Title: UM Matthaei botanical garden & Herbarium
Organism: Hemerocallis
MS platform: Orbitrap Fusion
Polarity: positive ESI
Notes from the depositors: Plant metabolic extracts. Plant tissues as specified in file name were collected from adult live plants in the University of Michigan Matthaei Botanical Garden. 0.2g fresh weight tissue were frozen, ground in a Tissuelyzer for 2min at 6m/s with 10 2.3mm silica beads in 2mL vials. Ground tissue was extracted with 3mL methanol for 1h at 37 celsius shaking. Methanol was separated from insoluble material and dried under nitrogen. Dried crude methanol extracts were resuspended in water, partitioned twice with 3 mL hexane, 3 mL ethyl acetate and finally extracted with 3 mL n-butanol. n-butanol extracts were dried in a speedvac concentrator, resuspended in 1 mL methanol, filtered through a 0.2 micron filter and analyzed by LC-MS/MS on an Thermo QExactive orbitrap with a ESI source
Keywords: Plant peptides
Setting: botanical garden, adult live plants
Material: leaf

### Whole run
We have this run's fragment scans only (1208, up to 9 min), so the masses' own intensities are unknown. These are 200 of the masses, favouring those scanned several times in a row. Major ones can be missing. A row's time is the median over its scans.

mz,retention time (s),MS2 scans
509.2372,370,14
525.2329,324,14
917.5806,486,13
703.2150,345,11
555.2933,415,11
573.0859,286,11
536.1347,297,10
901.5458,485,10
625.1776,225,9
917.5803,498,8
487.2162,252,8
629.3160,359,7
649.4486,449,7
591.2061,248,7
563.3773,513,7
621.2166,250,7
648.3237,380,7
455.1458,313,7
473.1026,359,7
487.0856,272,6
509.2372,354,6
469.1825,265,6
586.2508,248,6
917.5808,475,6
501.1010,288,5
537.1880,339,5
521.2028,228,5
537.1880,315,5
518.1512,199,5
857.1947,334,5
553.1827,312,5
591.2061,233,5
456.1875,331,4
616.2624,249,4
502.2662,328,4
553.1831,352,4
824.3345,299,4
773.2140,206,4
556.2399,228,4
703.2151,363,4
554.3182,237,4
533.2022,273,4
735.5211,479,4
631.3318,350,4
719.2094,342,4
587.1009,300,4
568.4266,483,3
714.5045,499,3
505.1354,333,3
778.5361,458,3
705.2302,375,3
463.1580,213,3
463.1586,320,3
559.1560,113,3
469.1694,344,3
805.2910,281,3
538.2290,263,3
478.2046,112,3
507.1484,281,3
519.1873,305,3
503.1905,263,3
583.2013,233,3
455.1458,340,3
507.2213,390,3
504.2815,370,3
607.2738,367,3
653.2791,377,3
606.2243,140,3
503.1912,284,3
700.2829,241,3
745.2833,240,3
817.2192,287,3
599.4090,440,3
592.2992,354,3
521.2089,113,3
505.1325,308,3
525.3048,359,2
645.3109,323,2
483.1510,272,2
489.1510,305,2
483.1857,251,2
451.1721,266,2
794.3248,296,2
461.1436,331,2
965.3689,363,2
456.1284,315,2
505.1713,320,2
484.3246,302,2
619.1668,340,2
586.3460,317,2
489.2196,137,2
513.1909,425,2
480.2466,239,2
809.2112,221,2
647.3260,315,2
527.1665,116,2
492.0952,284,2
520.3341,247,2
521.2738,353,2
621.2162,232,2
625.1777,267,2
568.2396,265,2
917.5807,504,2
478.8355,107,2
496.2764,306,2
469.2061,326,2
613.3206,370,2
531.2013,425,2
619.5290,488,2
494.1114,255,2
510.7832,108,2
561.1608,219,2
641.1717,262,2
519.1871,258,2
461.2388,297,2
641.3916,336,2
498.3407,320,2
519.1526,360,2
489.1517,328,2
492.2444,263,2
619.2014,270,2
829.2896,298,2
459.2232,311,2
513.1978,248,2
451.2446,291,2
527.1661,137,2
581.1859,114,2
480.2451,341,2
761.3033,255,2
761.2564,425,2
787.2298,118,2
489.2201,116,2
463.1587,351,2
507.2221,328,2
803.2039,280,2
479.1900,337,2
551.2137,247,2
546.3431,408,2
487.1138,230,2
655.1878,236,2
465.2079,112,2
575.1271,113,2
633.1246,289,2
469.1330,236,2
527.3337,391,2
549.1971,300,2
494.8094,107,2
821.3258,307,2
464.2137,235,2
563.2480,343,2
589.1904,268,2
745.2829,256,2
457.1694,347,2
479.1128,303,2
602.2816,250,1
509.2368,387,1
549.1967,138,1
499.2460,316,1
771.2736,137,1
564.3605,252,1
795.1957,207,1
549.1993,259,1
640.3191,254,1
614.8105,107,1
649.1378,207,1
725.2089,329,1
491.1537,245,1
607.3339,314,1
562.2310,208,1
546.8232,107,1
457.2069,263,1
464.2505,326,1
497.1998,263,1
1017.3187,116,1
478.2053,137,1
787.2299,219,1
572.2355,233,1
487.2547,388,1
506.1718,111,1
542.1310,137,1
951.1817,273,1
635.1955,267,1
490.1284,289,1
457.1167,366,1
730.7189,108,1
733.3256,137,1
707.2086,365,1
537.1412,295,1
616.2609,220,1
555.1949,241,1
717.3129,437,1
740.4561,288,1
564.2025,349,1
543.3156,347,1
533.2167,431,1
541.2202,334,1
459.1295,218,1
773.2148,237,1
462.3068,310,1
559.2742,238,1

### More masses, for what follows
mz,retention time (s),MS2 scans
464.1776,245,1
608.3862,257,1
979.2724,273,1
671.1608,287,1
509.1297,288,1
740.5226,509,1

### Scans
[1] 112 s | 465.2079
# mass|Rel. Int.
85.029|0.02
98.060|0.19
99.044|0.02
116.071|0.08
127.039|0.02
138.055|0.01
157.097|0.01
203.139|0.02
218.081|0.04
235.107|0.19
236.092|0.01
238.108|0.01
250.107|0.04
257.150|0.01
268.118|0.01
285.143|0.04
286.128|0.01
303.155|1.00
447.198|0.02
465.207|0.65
Tentatively COC1=C(NC(CCC(N)=O)COC2OC(CO)C(O)C(O)C2O)CC(O)(CO)CC1=O or a related isomer (C19H32N2O11, [M+H]+).
Possible structures for C19H32N2O11 [M+H]+ (probability): 38% COC1=C(NC(CCC(N)=O)COC2OC(CO)C(O)C(O)C2O)CC(O)(CO)CC1=O | 18% COC1=C(NC(CCC(N)=O)COC2C(CO)OC(O)C(O)C2O)CC(O)(CO)CC1=O | 3% COC1=C(NC(CO)CCC(N)=O)CC(CO)(OC2C(CO)OC(O)C(O)C2O)CC1=O | 41% other
Peak assignments: 98.060 = C5H8NO+ | 116.071 = C5H10NO2+ | 235.107 = C12H15N2O3+ | 285.143 = C13H21N2O5+ (C6H12O6 lost) | 303.155 = C13H23N2O6+ (C6H10O5 lost) | 465.207 = C19H33N2O11+ precursor

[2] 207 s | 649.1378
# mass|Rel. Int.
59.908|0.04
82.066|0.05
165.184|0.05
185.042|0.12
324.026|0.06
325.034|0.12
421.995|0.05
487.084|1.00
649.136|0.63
Tentatively q-Gal-glu, O=c1c(OC2OC(CO)C(O)C(O)C2O)c(-c2ccc(O)c(O)c2)oc2cc(OC3OC(CO)C(O)C(O)C3O)cc(O)c12 or a related isomer (C27H30O17, [M+Na]+). Class: Flavonoids.
Peak assignments: 185.042 = C6H10NaO5+ | 487.084 = C21H20NaO12+ (C6H10O5 lost) | 649.136 = C27H30NaO17+ precursor

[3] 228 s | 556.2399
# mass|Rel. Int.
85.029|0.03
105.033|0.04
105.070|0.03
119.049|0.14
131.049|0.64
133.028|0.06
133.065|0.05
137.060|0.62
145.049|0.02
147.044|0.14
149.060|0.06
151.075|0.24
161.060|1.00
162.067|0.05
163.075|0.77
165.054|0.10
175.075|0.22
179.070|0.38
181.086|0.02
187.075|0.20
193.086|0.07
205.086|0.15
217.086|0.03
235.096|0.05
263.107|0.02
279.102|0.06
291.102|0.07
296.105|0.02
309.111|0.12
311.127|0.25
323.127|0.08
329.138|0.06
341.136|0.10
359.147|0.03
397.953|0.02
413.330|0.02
Tentatively COc1cc(C(OC2OC(CO)C(O)C(O)C2O)C(CO)Oc2ccc(C=CCO)cc2OC)ccc1O or a related isomer (C26H34O12, [M+NH4]+).
Peak assignments: 105.033 = C7H5O+ | 119.049 = C8H7O+ | 131.049 = C9H7O+ | 133.028 = C8H5O2+ | 133.065 = C9H9O+ | 137.060 = C8H9O2+ | 147.044 = C9H7O2+ | 149.060 = C9H9O2+ | 151.075 = C9H11O2+ | 161.060 = C10H9O2+ | 163.075 = C10H11O2+ | 165.054 = C9H9O3+ | 175.075 = C11H11O2+ | 179.070 = C10H11O3+ | 187.075 = C12H11O2+ | 193.086 = C11H13O3+ | 205.086 = C12H13O3+ | 235.096 = C13H15O4+ | 279.102 = C18H15O3+ | 291.102 = C19H15O3+ | 329.138 = C19H21O5+

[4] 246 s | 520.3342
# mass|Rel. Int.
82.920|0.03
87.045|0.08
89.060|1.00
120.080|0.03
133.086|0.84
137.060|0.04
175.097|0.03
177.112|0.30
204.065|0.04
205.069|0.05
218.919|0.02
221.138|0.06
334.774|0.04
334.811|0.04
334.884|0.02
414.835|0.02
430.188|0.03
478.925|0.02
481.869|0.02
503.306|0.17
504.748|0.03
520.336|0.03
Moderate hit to undecaethylene glycol, OCCOCCOCCOCCOCCOCCOCCOCCOCCOCCOCCO; C22H46O12 as [M+NH4]+. The formula is firmer than the structure.
Peak assignments: 87.045 = C4H7O2+ | 89.060 = C4H9O2+ | 133.086 = C6H13O3+ | 175.097 = C8H15O4+ | 177.112 = C8H17O4+ | 221.138 = C10H21O5+ | 503.306 = C22H47O12+ (NH3 lost) | 520.336 = C22H50NO12+ precursor

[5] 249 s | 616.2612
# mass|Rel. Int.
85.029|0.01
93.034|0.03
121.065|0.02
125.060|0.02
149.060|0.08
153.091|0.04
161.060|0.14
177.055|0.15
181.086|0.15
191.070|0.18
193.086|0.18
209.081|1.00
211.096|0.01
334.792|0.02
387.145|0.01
Tentatively COc1cc(C=CCO)cc(OC)c1OC(CO)C(O)c1cc(OC)c(OC2OC(CO)C(O)C(O)C2O)c(OC)c1 or a related isomer (C28H38O14, [M+NH4]+). Class: Lignan glycosides.
Possible structures for C28H38O14 [M+NH4]+ (probability): 11% COc1cc(C=CCO)cc(OC)c1OC(CO)C(O)c1cc(OC)c(OC2OC(CO)C(O)C(O)C2O)c(OC)c1 | 9% COc1cc(C(O)C(COC2OC(CO)C(O)C(O)C2O)Oc2c(OC)cc(C=CCO)cc2OC)cc(OC)c1O | 4% COc1cc(C(O)C(CO)Oc2c(OC)cc(C=CCOC3OC(CO)C(O)C(O)C3O)cc2OC)cc(OC)c1O | 3% COc1cc(C(O)C(COC2C(O)OC(CO)C(O)C2O)Oc2c(OC)cc(C=CCO)cc2OC)cc(OC)c1O | 73% other
Peak assignments: 149.060 = C9H9O2+ | 161.060 = C10H9O2+ | 177.055 = C10H9O3+ | 181.086 = C10H13O3+ | 191.070 = C11H11O3+ | 193.086 = C11H13O3+ | 209.081 = C11H13O4+

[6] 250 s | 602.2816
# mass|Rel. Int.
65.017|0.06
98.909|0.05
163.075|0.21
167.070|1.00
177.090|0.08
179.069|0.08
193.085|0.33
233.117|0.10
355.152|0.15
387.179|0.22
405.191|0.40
Tentatively COc1cc(CC(CO)C(COC2OC(CO)C(O)C(O)C2O)Cc2cc(OC)c(O)c(OC)c2)cc(OC)c1O or a related isomer (C28H40O13, [M+NH4]+). Class: Lignan glycosides.
Possible structures for C28H40O13 [M+NH4]+ (probability): 23% COc1cc(CC(CO)C(COC2OC(CO)C(O)C(O)C2O)Cc2cc(OC)c(O)c(OC)c2)cc(OC)c1O | 4% COCC(Cc1cc(OC)c(O)c(OC)c1)C(COC1OC(CO)C(O)C(O)C1O)Cc1cc(O)c(O)c(OC)c1 | 3% COc1cc(CC(CO)C(CO)Cc2cc(OC)c(OC3OC(CO)C(O)C(O)C3O)c(OC)c2)cc(OC)c1O | 70% other
Peak assignments: 163.075 = C10H11O2+ | 167.070 = C9H11O3+ | 177.090 = C11H13O2+ | 193.085 = C11H13O3+ | 233.117 = C14H17O3+ | 405.191 = C22H29O7+ (C6H15NO6 lost)

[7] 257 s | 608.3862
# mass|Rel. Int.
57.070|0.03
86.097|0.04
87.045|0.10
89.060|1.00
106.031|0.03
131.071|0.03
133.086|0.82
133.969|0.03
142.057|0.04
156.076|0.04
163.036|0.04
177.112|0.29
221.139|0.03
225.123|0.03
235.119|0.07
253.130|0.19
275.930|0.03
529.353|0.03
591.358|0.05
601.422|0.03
Level 3: C26H54O14 | [M+NH4]+ | HO-PEG13-OH or isomer | OCCOCCOCCOCCOCCOCCOCCOCCOCCOCCOCCOCCOCCO.
Peak assignments: 87.045 = C4H7O2+ | 89.060 = C4H9O2+ | 133.086 = C6H13O3+ | 177.112 = C8H17O4+ | 221.139 = C10H21O5+

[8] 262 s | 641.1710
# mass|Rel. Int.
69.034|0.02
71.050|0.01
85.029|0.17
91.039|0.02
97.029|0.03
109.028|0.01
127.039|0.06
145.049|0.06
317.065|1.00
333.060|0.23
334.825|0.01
Neutral formula C28H32O17 ([M+H]+); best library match RH-Mpap, SMILES C(O)C1OC(Oc2c(-c3ccc(O)c(O)c3)oc3cc(OC)cc(O)c3c2=O)C(OC2OC(CO)C(O)C(O)C2O)C(O)C1O. A positional isomer or stereoisomer could give the same spectrum.
Peak assignments: 69.034 = C4H5O+ | 85.029 = C4H5O2+ | 91.039 = C3H7O3+ | 97.029 = C5H5O2+ | 127.039 = C6H7O3+ | 317.065 = C16H13O7+

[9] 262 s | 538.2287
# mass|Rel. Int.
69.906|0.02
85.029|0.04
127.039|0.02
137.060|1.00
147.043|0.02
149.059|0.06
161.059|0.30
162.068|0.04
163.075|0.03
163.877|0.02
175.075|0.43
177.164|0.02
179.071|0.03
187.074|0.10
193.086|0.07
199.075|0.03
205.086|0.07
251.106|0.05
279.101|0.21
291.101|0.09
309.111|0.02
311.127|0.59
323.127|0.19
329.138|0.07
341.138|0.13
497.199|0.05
Tentative: Dehydrodiconiferyl alcohol 4-O-beta-D-glucopyranoside (C26H32O11, [M+NH4]+), COc1cc(C2Oc3c(OC)cc(C=CCO)cc3C2CO)ccc1OC1OC(CO)C(O)C(O)C1O, or a close isomer.
Peak assignments: 85.029 = C4H5O2+ | 137.060 = C8H9O2+ | 147.043 = C9H7O2+ | 149.059 = C9H9O2+ | 161.059 = C10H9O2+ | 175.075 = C11H11O2+ | 193.086 = C11H13O3+ | 199.075 = C13H11O2+ | 205.086 = C12H13O3+ | 251.106 = C17H15O2+ | 279.101 = C18H15O3+ | 291.101 = C19H15O3+ | 311.127 = C19H19O4+ | 329.138 = C19H21O5+ | 341.138 = C20H21O5+ (C6H15NO6 lost)

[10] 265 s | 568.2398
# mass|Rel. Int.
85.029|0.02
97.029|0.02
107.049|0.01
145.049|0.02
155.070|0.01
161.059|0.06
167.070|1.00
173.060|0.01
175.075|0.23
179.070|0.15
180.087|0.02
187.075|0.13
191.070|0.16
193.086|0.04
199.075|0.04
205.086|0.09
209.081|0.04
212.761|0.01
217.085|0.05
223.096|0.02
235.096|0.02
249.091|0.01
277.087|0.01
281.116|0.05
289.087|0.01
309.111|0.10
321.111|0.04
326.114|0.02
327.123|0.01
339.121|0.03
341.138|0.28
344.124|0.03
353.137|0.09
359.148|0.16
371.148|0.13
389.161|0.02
Tentatively Scorzonoside, COc1cc(C2Oc3c(OC)cc(C=CCO)cc3C2CO)cc(OC)c1OC1OC(CO)C(O)C(O)C1O or a related isomer (C27H34O12, [M+NH4]+). Class: 2-arylbenzofuran flavonoids.
Possible structures for C27H34O12 [M+NH4]+ (probability): 13% Scorzonoside, COc1cc(C2Oc3c(OC)cc(C=CCO)cc3C2CO)cc(OC)c1OC1OC(CO)C(O)C(O)C1O | 4% COc1cc(C2Oc3c(OC)cc(C=CCO)cc3C2COC2OC(CO)C(O)C(O)C2O)cc(OC)c1O | 83% other
Peak assignments: 161.059 = C10H9O2+ | 167.070 = C9H11O3+ | 175.075 = C11H11O2+ | 179.070 = C10H11O3+ | 187.075 = C12H11O2+ | 191.070 = C11H11O3+ | 199.075 = C13H11O2+ | 205.086 = C12H13O3+ | 217.085 = C13H13O3+ | 281.116 = C18H17O3+ | 309.111 = C19H17O4+ | 341.138 = C20H21O5+ | 359.148 = C20H23O6+ | 371.148 = C21H23O6+ (C6H15NO6 lost)

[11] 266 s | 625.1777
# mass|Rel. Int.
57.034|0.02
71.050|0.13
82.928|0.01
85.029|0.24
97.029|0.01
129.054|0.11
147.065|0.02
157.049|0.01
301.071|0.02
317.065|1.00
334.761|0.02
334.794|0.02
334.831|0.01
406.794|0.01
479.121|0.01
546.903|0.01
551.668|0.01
Putatively isorhamnetin-3-O-rutinoside (C28H32O16, [M+H]+): COc1cc(-c2oc3cc(O)cc(O)c3c(=O)c2OC2OC(COC3OC(C)C(O)C(O)C3O)C(O)C(O)C2O)ccc1O The isomer Isorhamnetin 3-O-neohesperidoside (COc1cc(-c2oc3cc(O)cc(O)c3c(=O)c2OC2OC(CO)C(O)C(O)C2OC2OC(C)C(O)C(O)C2O)ccc1O) fits about as well.
Peak assignments: 57.034 = C3H5O+ | 71.050 = C4H7O+ | 85.029 = C4H5O2+ | 97.029 = C5H5O2+ | 129.054 = C6H9O3+ | 147.065 = C6H11O4+ | 317.065 = C16H13O7+

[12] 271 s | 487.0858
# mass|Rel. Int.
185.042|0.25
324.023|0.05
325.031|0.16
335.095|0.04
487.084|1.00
Tentatively Hyperoside, O=c1c(OC2OC(CO)C(O)C(O)C2O)c(-c2ccc(O)c(O)c2)oc2cc(O)cc(O)c12 or a related isomer (C21H20O12, [M+Na]+).
Peak assignments: 185.042 = C6H10NaO5+ | 324.023 = C15H9NaO7+• | 325.031 = C15H10NaO7+ (C6H10O5 lost) | 487.084 = C21H20NaO12+ precursor

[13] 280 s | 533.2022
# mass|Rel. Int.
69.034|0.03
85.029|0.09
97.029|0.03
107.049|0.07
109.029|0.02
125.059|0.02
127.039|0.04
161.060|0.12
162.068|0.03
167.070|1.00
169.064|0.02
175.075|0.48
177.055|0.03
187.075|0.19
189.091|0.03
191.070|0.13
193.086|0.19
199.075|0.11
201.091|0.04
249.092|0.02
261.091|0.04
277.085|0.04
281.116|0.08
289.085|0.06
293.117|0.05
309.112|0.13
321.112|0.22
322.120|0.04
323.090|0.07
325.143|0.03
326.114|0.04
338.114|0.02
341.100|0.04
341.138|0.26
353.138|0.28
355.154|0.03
Tentatively COc1cc(C2Oc3c(OC)cc(C=CCO)cc3C2COC2OC(CO)C(O)C(O)C2O)cc(OC)c1O or a related isomer (C27H34O12, [M+H-H2O]+). Class: 2-arylbenzofuran flavonoids.
Peak assignments: 85.029 = C4H5O2+ | 107.049 = C7H7O+ | 127.039 = C6H7O3+ | 161.060 = C10H9O2+ | 167.070 = C9H11O3+ | 175.075 = C11H11O2+ | 187.075 = C12H11O2+ | 191.070 = C11H11O3+ | 193.086 = C11H13O3+ | 199.075 = C13H11O2+ | 201.091 = C13H13O2+ | 261.091 = C18H13O2+ | 281.116 = C18H17O3+ | 289.085 = C19H13O3+ | 293.117 = C19H17O3+ | 309.112 = C19H17O4+ | 321.112 = C20H17O4+ | 323.090 = C19H15O5+ | 341.138 = C20H21O5+ (C7H12O6 lost) | 353.138 = C21H21O5+ (C6H12O6 lost)

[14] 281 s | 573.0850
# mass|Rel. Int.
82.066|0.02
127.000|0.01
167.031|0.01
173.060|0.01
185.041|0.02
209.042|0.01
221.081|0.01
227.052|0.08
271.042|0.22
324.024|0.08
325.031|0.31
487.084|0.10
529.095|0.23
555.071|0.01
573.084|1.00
Formula C24H22O15, ion [M+Na]+. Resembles Quercetin 3-O-malonylglucoside (O=C(O)CC(=O)OCC1OC(Oc2c(-c3ccc(O)c(O)c3)oc3cc(O)cc(O)c3c2=O)C(O)C(O)C1O) but not peak for peak; possibly an isomer.
Peak assignments: 127.000 = C3H4NaO4+ | 167.031 = C6H8NaO4+ | 185.041 = C6H10NaO5+ | 227.052 = C8H12NaO6+ | 271.042 = C9H12NaO8+ | 324.024 = C15H9NaO7+• | 325.031 = C15H10NaO7+ | 487.084 = C21H20NaO12+ (C3H2O3 lost) | 529.095 = C23H22NaO13+ (CO2 lost) | 573.084 = C24H22NaO15+ precursor

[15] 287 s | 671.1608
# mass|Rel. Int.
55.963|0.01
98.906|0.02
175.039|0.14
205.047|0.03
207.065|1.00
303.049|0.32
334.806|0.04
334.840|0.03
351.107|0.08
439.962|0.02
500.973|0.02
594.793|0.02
Tentatively COc1cc(C=CC(=O)OCC2OC(Oc3c(-c4ccc(O)c(O)c4)oc4cc(O)cc(O)c4c3=O)C(O)C(O)C2O)cc(OC)c1O or a related isomer (C32H30O16, [M+H]+). Class: Flavonoids.
Possible structures for C32H30O16 [M+H]+ (probability): 28% COc1cc(C=CC(=O)OCC2OC(Oc3c(-c4ccc(O)c(O)c4)oc4cc(O)cc(O)c4c3=O)C(O)C(O)C2O)cc(OC)c1O | 7% COc1cc(C=CC(=O)OCC2OC(Oc3cc(O)c4c(=O)c(O)c(-c5ccc(O)c(O)c5)oc4c3)C(O)C(O)C2O)cc(OC)c1O (in silico) | 4% COc1cc(C=CC(=O)OCC2OC(Oc3cc4oc(-c5ccc(O)c(O)c5)cc(=O)c4c(O)c3O)C(O)C(O)C2O)cc(OC)c1O (in silico) | 61% other
Peak assignments: 175.039 = C10H7O3+ | 207.065 = C11H11O4+ | 303.049 = C15H11O7+ | 351.107 = C17H19O8+

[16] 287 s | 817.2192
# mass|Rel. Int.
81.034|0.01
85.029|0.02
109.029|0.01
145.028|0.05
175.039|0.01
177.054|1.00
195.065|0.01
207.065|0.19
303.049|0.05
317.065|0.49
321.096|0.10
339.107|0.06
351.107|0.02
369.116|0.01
Tentatively COc1cc(C=CC(=O)OCC2OC(OC3C(Oc4c(-c5ccc(O)c(OC)c5)oc5cc(O)cc(O)c5c4=O)OC(CO)C(O)C3O)C(O)C(O)C2O)ccc1O or a related isomer (C38H40O20, [M+H]+). Class: Flavonoids.
Possible structures for C38H40O20 [M+H]+ (probability): 17% COc1cc(C=CC(=O)OCC2OC(OC3C(Oc4c(-c5ccc(O)c(OC)c5)oc5cc(O)cc(O)c5c4=O)OC(CO)C(O)C3O)C(O)C(O)C2O)ccc1O | 3% COc1cc(C=CC(=O)OCC2OC(Oc3c(-c4ccc(O)c(OC)c4)oc4cc(O)cc(O)c4c3=O)C(OC3OC(CO)C(O)C(O)C3O)C(O)C2O)ccc1O (in silico) | 3% COc1cc(C=CC(=O)OCC2OC(Oc3c(-c4ccc(O)c(OC)c4)oc4cc(OC5OC(CO)C(O)C(O)C5O)cc(O)c4c3=O)C(O)C(O)C2O)ccc1O (in silico) | 77% other
Peak assignments: 145.028 = C9H5O2+ | 177.054 = C10H9O3+ | 207.065 = C11H11O4+ | 303.049 = C15H11O7+ | 317.065 = C16H13O7+ | 321.096 = C16H17O7+ | 339.107 = C16H19O8+

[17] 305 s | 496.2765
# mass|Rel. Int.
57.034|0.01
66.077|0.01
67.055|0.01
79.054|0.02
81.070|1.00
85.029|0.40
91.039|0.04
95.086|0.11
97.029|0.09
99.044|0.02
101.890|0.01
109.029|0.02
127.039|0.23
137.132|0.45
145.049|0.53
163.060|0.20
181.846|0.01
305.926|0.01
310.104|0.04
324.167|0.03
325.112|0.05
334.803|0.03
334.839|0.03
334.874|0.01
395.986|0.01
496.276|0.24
Tentatively Jasminoside N, CC(C)=CCCC(C)=CCOC1OC(COC2OC(CO)C(O)C(O)C2O)C(O)C(O)C1O or a related isomer (C22H38O11, [M+NH4]+). Class: Prenol lipids.
Possible structures for C22H38O11 [M+NH4]+ (probability): 12% Jasminoside N, CC(C)=CCCC(C)=CCOC1OC(COC2OC(CO)C(O)C(O)C2O)C(O)C(O)C1O | 9% C=CC(C)(CCC=C(C)C)OC1OC(CO)C(OC2OC(CO)C(O)C(O)C2O)C(O)C1O | 6% CC(C)=CCCC(C)=CCOC1OC(CO)C(OC2OC(CO)C(O)C(O)C2O)C(O)C1O | 3% C=CC(C)(CCC=C(C)C)OC1OC(COC2OC(CO)C(O)C(O)C2O)C(O)C(O)C1O (in silico) | 70% other
Peak assignments: 81.070 = C6H9+ | 85.029 = C4H5O2+ | 91.039 = C3H7O3+ | 95.086 = C7H11+ | 97.029 = C5H5O2+ | 127.039 = C6H7O3+ | 137.132 = C10H17+ | 145.049 = C6H9O4+ | 163.060 = C6H11O5+ | 325.112 = C12H21O10+ (C10H21NO lost) | 496.276 = C22H42NO11+ precursor

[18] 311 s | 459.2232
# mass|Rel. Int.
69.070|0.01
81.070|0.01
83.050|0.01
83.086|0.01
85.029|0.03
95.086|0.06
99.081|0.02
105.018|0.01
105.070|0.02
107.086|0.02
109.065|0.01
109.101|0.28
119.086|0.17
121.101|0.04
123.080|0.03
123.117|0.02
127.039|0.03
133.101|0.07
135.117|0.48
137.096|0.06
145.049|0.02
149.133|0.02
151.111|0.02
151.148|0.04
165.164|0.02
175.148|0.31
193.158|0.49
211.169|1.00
Tentatively CC1=CC(=O)CC(C)(C)C1CCC(C)OC1OC(COC(=O)CC(=O)O)C(O)C(O)C1O or a related isomer (C22H34O10, [M+H]+). Class: Fatty Acyls.
Peak assignments: 95.086 = C7H11+ | 109.101 = C8H13+ | 119.086 = C9H11+ | 121.101 = C9H13+ | 133.101 = C10H13+ | 135.117 = C10H15+ | 137.096 = C9H13O+ | 175.148 = C13H19+ | 193.158 = C13H21O+ | 211.169 = C13H23O2+

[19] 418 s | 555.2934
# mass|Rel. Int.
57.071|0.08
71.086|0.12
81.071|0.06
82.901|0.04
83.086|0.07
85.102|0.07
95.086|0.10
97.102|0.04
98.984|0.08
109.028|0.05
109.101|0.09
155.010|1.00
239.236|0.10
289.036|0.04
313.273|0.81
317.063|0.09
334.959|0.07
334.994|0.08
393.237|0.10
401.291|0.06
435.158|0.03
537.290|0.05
Likely the lipid LPI 16:0 (C25H49O12P, [M+H-H2O]+).
Peak assignments: 57.071 = C4H9+ | 71.086 = C5H11+ | 81.071 = C6H9+ | 83.086 = C6H11+ | 85.102 = C6H13+ | 95.086 = C7H11+ | 98.984 = H4O4P+ | 109.028 = C6H5O2+ | 109.101 = C8H13+ | 155.010 = C3H8O5P+ | 239.236 = C16H31O+ | 313.273 = C19H37O3+ | 317.063 = C9H18O10P+ | 401.291 = C22H41O6+ (C3H7O5P lost)

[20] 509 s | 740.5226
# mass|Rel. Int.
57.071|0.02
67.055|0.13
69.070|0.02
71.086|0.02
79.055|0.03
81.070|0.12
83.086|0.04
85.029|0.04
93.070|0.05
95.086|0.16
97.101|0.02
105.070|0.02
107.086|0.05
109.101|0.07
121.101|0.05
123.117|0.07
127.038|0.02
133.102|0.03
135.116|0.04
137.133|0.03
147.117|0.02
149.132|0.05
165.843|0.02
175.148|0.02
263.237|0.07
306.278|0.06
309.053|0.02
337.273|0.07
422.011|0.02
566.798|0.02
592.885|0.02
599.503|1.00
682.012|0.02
PE 36:4, C41H74NO8P, [M+H]+; phosphatidylethanolamine by its class-specific fragments. Sum composition; the individual chains are not resolved.
Peak assignments: 67.055 = C5H7+ | 81.070 = C6H9+ | 83.086 = C6H11+ | 93.070 = C7H9+ | 95.086 = C7H11+ | 107.086 = C8H11+ | 109.101 = C8H13+ | 121.101 = C9H13+ | 123.117 = C9H15+ | 149.132 = C11H17+ | 263.237 = C18H31O+ | 306.278 = C20H36NO+ | 337.273 = C21H37O3+ | 599.503 = C39H67O4+ (C2H8NO4P lost)

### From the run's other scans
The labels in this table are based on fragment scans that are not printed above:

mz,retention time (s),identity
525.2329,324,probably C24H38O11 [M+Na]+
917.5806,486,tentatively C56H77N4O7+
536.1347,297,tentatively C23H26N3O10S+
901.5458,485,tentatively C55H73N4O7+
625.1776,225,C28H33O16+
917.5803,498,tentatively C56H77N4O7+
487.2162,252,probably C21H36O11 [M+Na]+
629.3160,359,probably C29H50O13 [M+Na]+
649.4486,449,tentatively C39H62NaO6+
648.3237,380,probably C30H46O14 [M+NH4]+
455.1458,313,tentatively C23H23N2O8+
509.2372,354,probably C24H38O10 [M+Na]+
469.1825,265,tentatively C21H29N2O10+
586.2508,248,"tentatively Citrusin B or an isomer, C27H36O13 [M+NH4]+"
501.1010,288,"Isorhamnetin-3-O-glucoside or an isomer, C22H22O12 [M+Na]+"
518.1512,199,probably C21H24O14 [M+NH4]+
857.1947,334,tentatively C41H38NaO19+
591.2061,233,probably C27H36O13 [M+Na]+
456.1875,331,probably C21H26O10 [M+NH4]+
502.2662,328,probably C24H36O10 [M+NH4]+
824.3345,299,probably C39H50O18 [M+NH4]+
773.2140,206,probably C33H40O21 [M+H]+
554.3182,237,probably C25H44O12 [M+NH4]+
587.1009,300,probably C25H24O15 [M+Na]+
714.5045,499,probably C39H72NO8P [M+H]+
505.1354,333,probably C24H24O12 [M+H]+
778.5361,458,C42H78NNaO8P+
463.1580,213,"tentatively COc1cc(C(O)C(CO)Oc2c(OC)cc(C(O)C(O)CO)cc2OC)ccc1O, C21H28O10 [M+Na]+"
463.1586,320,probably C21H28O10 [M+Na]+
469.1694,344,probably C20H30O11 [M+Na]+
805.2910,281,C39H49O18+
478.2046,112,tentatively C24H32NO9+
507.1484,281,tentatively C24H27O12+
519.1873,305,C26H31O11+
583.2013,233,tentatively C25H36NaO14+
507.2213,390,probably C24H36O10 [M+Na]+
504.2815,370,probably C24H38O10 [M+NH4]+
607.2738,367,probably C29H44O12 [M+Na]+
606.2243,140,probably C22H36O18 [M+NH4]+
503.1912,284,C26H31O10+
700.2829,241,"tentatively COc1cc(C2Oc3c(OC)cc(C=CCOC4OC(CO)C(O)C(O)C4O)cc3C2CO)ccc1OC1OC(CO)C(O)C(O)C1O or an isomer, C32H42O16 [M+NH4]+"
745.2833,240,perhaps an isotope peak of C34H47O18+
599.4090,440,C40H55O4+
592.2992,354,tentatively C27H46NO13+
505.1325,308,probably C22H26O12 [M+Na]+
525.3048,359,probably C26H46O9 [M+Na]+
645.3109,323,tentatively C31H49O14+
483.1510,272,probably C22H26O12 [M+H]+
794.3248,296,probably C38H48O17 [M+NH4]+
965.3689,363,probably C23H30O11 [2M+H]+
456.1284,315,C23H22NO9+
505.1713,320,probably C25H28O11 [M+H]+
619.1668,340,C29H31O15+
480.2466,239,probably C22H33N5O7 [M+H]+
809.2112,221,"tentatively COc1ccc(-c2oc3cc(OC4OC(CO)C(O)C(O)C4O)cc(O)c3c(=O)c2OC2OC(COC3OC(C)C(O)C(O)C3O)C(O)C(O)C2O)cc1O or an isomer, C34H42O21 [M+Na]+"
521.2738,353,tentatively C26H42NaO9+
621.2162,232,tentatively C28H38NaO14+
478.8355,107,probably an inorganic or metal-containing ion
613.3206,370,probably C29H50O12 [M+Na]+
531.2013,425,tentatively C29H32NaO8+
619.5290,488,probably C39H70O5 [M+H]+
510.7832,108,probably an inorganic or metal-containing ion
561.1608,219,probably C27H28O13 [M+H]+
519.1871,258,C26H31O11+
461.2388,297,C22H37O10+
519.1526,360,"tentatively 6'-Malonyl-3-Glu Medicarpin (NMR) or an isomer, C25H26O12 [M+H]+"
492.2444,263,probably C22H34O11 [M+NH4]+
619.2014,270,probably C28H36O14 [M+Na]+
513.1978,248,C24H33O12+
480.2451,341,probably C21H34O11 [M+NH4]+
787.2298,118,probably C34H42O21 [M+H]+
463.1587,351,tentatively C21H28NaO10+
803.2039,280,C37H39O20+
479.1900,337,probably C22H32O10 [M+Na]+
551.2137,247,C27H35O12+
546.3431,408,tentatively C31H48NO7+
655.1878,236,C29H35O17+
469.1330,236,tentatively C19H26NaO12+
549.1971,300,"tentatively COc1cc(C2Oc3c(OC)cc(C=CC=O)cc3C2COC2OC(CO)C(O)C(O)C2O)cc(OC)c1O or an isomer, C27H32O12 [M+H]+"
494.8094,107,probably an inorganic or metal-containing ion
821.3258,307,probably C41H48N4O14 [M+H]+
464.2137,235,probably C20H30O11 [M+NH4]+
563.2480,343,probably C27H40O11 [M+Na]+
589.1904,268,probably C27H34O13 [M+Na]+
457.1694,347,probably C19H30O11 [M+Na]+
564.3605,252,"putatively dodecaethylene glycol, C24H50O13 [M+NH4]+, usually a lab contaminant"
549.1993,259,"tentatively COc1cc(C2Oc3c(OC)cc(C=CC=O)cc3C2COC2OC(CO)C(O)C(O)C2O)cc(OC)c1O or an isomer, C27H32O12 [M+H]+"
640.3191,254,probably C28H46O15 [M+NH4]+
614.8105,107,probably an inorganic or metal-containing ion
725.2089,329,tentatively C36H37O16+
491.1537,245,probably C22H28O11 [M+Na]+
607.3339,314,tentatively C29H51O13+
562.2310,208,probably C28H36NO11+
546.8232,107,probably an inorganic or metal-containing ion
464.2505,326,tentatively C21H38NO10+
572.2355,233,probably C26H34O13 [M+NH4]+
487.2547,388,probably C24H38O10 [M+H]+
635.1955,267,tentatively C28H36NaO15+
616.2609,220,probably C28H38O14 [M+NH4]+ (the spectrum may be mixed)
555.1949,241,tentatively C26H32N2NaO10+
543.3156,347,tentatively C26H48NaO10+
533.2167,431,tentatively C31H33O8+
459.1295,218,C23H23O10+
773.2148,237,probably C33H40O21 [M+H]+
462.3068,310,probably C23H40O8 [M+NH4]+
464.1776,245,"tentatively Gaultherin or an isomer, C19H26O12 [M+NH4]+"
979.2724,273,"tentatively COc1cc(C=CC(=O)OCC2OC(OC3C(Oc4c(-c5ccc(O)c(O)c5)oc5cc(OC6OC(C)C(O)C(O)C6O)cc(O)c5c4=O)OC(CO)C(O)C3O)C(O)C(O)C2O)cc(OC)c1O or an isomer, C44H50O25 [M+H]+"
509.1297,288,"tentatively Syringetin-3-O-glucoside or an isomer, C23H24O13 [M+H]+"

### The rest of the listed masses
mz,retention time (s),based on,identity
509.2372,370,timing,probably [M+Na]+ of the molecule that gives 504.2815 (C24H38O10)
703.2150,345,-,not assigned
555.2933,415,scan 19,"likely LPI 16:0, C25H49O12P [M+H-H2O]+"
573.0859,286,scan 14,"tentatively Quercetin 3-O-malonylglucoside or an isomer, C24H22O15 [M+Na]+"
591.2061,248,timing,probably [M+Na]+ of the molecule that gives 586.2508 (tentatively Citrusin B or an isomer)
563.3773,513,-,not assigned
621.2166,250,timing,probably [M+Na]+ of the molecule that gives 616.2624 (C28H38O14)
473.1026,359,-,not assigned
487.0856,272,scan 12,"tentatively Hyperoside or an isomer, C21H20O12 [M+Na]+"
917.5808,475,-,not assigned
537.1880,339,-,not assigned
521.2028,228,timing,probably [M+H-H2O]+ of the molecule that gives 556.2399 (C26H34O12)
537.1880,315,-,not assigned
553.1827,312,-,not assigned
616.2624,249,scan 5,"tentatively COc1cc(C=CCO)cc(OC)c1OC(CO)C(O)c1cc(OC)c(OC2OC(CO)C(O)C(O)C2O)c(OC)c1 or an isomer, C28H38O14 [M+NH4]+"
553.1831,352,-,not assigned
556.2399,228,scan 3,"tentatively COc1cc(C(OC2OC(CO)C(O)C(O)C2O)C(CO)Oc2ccc(C=CCO)cc2OC)ccc1O or an isomer, C26H34O12 [M+NH4]+"
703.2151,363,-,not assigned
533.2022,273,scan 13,"tentatively COc1cc(C2Oc3c(OC)cc(C=CCO)cc3C2COC2OC(CO)C(O)C(O)C2O)cc(OC)c1O or an isomer, C27H34O12 [M+H-H2O]+"
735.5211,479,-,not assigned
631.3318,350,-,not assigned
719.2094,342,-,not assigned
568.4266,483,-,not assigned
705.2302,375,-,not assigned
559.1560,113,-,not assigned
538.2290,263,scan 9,"tentatively Dehydrodiconiferyl alcohol 4-O-beta-D-glucopyranoside or an isomer, C26H32O11 [M+NH4]+"
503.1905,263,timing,probably [M+H-H2O]+ of the molecule that gives 538.2290 (C26H32O11)
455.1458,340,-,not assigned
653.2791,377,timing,probably [M+Na]+ of the molecule that gives 648.3237 (C30H46O14)
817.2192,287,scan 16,"tentatively COc1cc(C=CC(=O)OCC2OC(OC3C(Oc4c(-c5ccc(O)c(OC)c5)oc5cc(O)cc(O)c5c4=O)OC(CO)C(O)C3O)C(O)C(O)C2O)ccc1O or an isomer, C38H40O20 [M+H]+"
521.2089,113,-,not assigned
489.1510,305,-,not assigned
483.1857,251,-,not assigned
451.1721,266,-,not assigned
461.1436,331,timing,probably [M+Na]+ of the molecule that gives 456.1875 (C21H26O10)
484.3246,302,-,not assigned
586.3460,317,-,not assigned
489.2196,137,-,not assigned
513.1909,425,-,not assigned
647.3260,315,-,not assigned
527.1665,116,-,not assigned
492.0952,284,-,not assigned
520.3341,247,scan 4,"tentatively undecaethylene glycol or an isomer, C22H46O12 [M+NH4]+, usually a lab contaminant"
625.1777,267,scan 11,"putatively isorhamnetin-3-O-rutinoside or an isomer, C28H32O16 [M+H]+"
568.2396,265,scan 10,"tentatively Scorzonoside or an isomer, C27H34O12 [M+NH4]+"
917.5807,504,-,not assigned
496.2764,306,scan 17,"tentatively Jasminoside N or an isomer, C22H38O11 [M+NH4]+"
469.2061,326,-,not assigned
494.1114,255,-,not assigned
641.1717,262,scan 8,"putatively RH-Mpap or an isomer, C28H32O17 [M+H]+"
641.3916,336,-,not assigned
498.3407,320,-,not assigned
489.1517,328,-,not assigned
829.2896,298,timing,probably [M+Na]+ of the molecule that gives 824.3345 (C39H50O18)
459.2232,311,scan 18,"tentatively CC1=CC(=O)CC(C)(C)C1CCC(C)OC1OC(COC(=O)CC(=O)O)C(O)C(O)C1O or an isomer, C22H34O10 [M+H]+"
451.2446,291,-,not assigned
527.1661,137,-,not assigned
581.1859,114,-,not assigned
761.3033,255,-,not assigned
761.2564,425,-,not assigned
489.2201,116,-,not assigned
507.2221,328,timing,probably [M+Na]+ of the molecule that gives 502.2662 (C24H36O10)
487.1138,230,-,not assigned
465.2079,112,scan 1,"tentatively COC1=C(NC(CCC(N)=O)COC2OC(CO)C(O)C(O)C2O)CC(O)(CO)CC1=O or an isomer, C19H32N2O11 [M+H]+"
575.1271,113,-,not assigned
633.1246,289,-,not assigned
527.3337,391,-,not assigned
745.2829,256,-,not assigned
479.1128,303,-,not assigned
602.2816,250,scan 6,"tentatively COc1cc(CC(CO)C(COC2OC(CO)C(O)C(O)C2O)Cc2cc(OC)c(O)c(OC)c2)cc(OC)c1O or an isomer, C28H40O13 [M+NH4]+"
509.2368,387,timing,probably [M+Na]+ of the molecule that gives 487.2547 (C24H38O10)
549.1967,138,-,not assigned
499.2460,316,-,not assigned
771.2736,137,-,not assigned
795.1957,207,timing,probably [M+Na]+ of the molecule that gives 773.2140 (C33H40O21)
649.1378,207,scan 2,"tentatively q-Gal-glu or an isomer, C27H30O17 [M+Na]+"
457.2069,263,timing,probably [M+H-H2O]+ of the molecule that gives 492.2444 (C22H34O11)
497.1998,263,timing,probably [M+Na]+ of the molecule that gives 492.2444 (C22H34O11)
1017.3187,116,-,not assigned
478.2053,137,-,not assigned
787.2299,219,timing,probably [M+H]+ of the molecule that gives 809.2112 (C34H42O21)
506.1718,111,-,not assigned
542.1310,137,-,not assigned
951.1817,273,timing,probably [2M+Na]+ of the molecule that gives 487.0856 (tentatively Hyperoside or an isomer)
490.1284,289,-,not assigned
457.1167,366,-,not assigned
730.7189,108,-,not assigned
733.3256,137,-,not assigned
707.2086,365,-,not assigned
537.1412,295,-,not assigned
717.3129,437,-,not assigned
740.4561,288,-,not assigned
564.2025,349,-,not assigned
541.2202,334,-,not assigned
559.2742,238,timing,probably [M+Na]+ of the molecule that gives 554.3182 (C25H44O12)
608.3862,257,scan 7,"tentatively HO-PEG13-OH or an isomer, C26H54O14 [M+NH4]+, usually a lab contaminant"
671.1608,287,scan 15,"tentatively COc1cc(C=CC(=O)OCC2OC(Oc3c(-c4ccc(O)c(O)c4)oc4cc(O)cc(O)c4c3=O)C(O)C(O)C2O)cc(OC)c1O or an isomer, C32H30O16 [M+H]+"
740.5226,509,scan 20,"PE 36:4, C41H74NO8P [M+H]+"

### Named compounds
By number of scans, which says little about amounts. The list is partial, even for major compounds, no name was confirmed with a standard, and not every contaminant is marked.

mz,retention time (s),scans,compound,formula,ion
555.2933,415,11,likely LPI 16:0,C25H49O12P,[M+H-H2O]+
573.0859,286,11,tentatively Quercetin 3-O-malonylglucoside or an isomer,C24H22O15,[M+Na]+
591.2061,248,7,tentatively Citrusin B or an isomer,C27H36O13,probably [M+Na]+
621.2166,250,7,tentatively COc1cc(C=CCO)cc(OC)c1OC(CO)C(O)c1cc(OC)c(OC2OC(CO)C(O)C(O)C2O)c(OC)c1 or an isomer,C28H38O14,probably [M+Na]+
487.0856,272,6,tentatively Hyperoside or an isomer,C21H20O12,[M+Na]+
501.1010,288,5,Isorhamnetin-3-O-glucoside or an isomer,C22H22O12,[M+Na]+
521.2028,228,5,tentatively COc1cc(C(OC2OC(CO)C(O)C(O)C2O)C(CO)Oc2ccc(C=CCO)cc2OC)ccc1O or an isomer,C26H34O12,probably [M+H-H2O]+
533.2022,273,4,tentatively COc1cc(C2Oc3c(OC)cc(C=CCO)cc3C2COC2OC(CO)C(O)C(O)C2O)cc(OC)c1O or an isomer,C27H34O12,[M+H-H2O]+
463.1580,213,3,tentatively COc1cc(C(O)C(CO)Oc2c(OC)cc(C(O)C(O)CO)cc2OC)ccc1O,C21H28O10,[M+Na]+
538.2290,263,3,tentatively Dehydrodiconiferyl alcohol 4-O-beta-D-glucopyranoside or an isomer,C26H32O11,[M+NH4]+
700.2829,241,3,tentatively COc1cc(C2Oc3c(OC)cc(C=CCOC4OC(CO)C(O)C(O)C4O)cc3C2CO)ccc1OC1OC(CO)C(O)C(O)C1O or an isomer,C32H42O16,[M+NH4]+
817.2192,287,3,tentatively COc1cc(C=CC(=O)OCC2OC(OC3C(Oc4c(-c5ccc(O)c(OC)c5)oc5cc(O)cc(O)c5c4=O)OC(CO)C(O)C3O)C(O)C(O)C2O)ccc1O or an isomer,C38H40O20,[M+H]+
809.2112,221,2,tentatively COc1ccc(-c2oc3cc(OC4OC(CO)C(O)C(O)C4O)cc(O)c3c(=O)c2OC2OC(COC3OC(C)C(O)C(O)C3O)C(O)C(O)C2O)cc1O or an isomer,C34H42O21,[M+Na]+
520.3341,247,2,"tentatively undecaethylene glycol or an isomer, usually a lab contaminant",C22H46O12,[M+NH4]+
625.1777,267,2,putatively isorhamnetin-3-O-rutinoside or an isomer,C28H32O16,[M+H]+
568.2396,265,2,tentatively Scorzonoside or an isomer,C27H34O12,[M+NH4]+
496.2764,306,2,tentatively Jasminoside N or an isomer,C22H38O11,[M+NH4]+
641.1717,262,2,putatively RH-Mpap or an isomer,C28H32O17,[M+H]+
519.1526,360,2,tentatively 6'-Malonyl-3-Glu Medicarpin (NMR) or an isomer,C25H26O12,[M+H]+
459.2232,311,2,tentatively CC1=CC(=O)CC(C)(C)C1CCC(C)OC1OC(COC(=O)CC(=O)O)C(O)C(O)C1O or an isomer,C22H34O10,[M+H]+
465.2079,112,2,tentatively COC1=C(NC(CCC(N)=O)COC2OC(CO)C(O)C(O)C2O)CC(O)(CO)CC1=O or an isomer,C19H32N2O11,[M+H]+
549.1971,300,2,tentatively COc1cc(C2Oc3c(OC)cc(C=CC=O)cc3C2COC2OC(CO)C(O)C(O)C2O)cc(OC)c1O or an isomer,C27H32O12,[M+H]+
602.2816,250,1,tentatively COc1cc(CC(CO)C(COC2OC(CO)C(O)C(O)C2O)Cc2cc(OC)c(O)c(OC)c2)cc(OC)c1O or an isomer,C28H40O13,[M+NH4]+
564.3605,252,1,"putatively dodecaethylene glycol, usually a lab contaminant",C24H50O13,[M+NH4]+
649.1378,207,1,tentatively q-Gal-glu or an isomer,C27H30O17,[M+Na]+
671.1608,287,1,tentatively COc1cc(C=CC(=O)OCC2OC(Oc3c(-c4ccc(O)c(O)c4)oc4cc(O)cc(O)c4c3=O)C(O)C(O)C2O)cc(OC)c1O or an isomer,C32H30O16,[M+H]+
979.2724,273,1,tentatively COc1cc(C=CC(=O)OCC2OC(OC3C(Oc4c(-c5ccc(O)c(O)c5)oc5cc(OC6OC(C)C(O)C(O)C6O)cc(O)c5c4=O)OC(CO)C(O)C3O)C(O)C(O)C2O)cc(OC)c1O or an isomer,C44H50O25,[M+H]+
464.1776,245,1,tentatively Gaultherin or an isomer,C19H26O12,[M+NH4]+
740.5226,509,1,PE 36:4,C41H74NO8P,[M+H]+
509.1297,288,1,tentatively Syringetin-3-O-glucoside or an isomer,C23H24O13,[M+H]+
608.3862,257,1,"tentatively HO-PEG13-OH or an isomer, usually a lab contaminant",C26H54O14,[M+NH4]+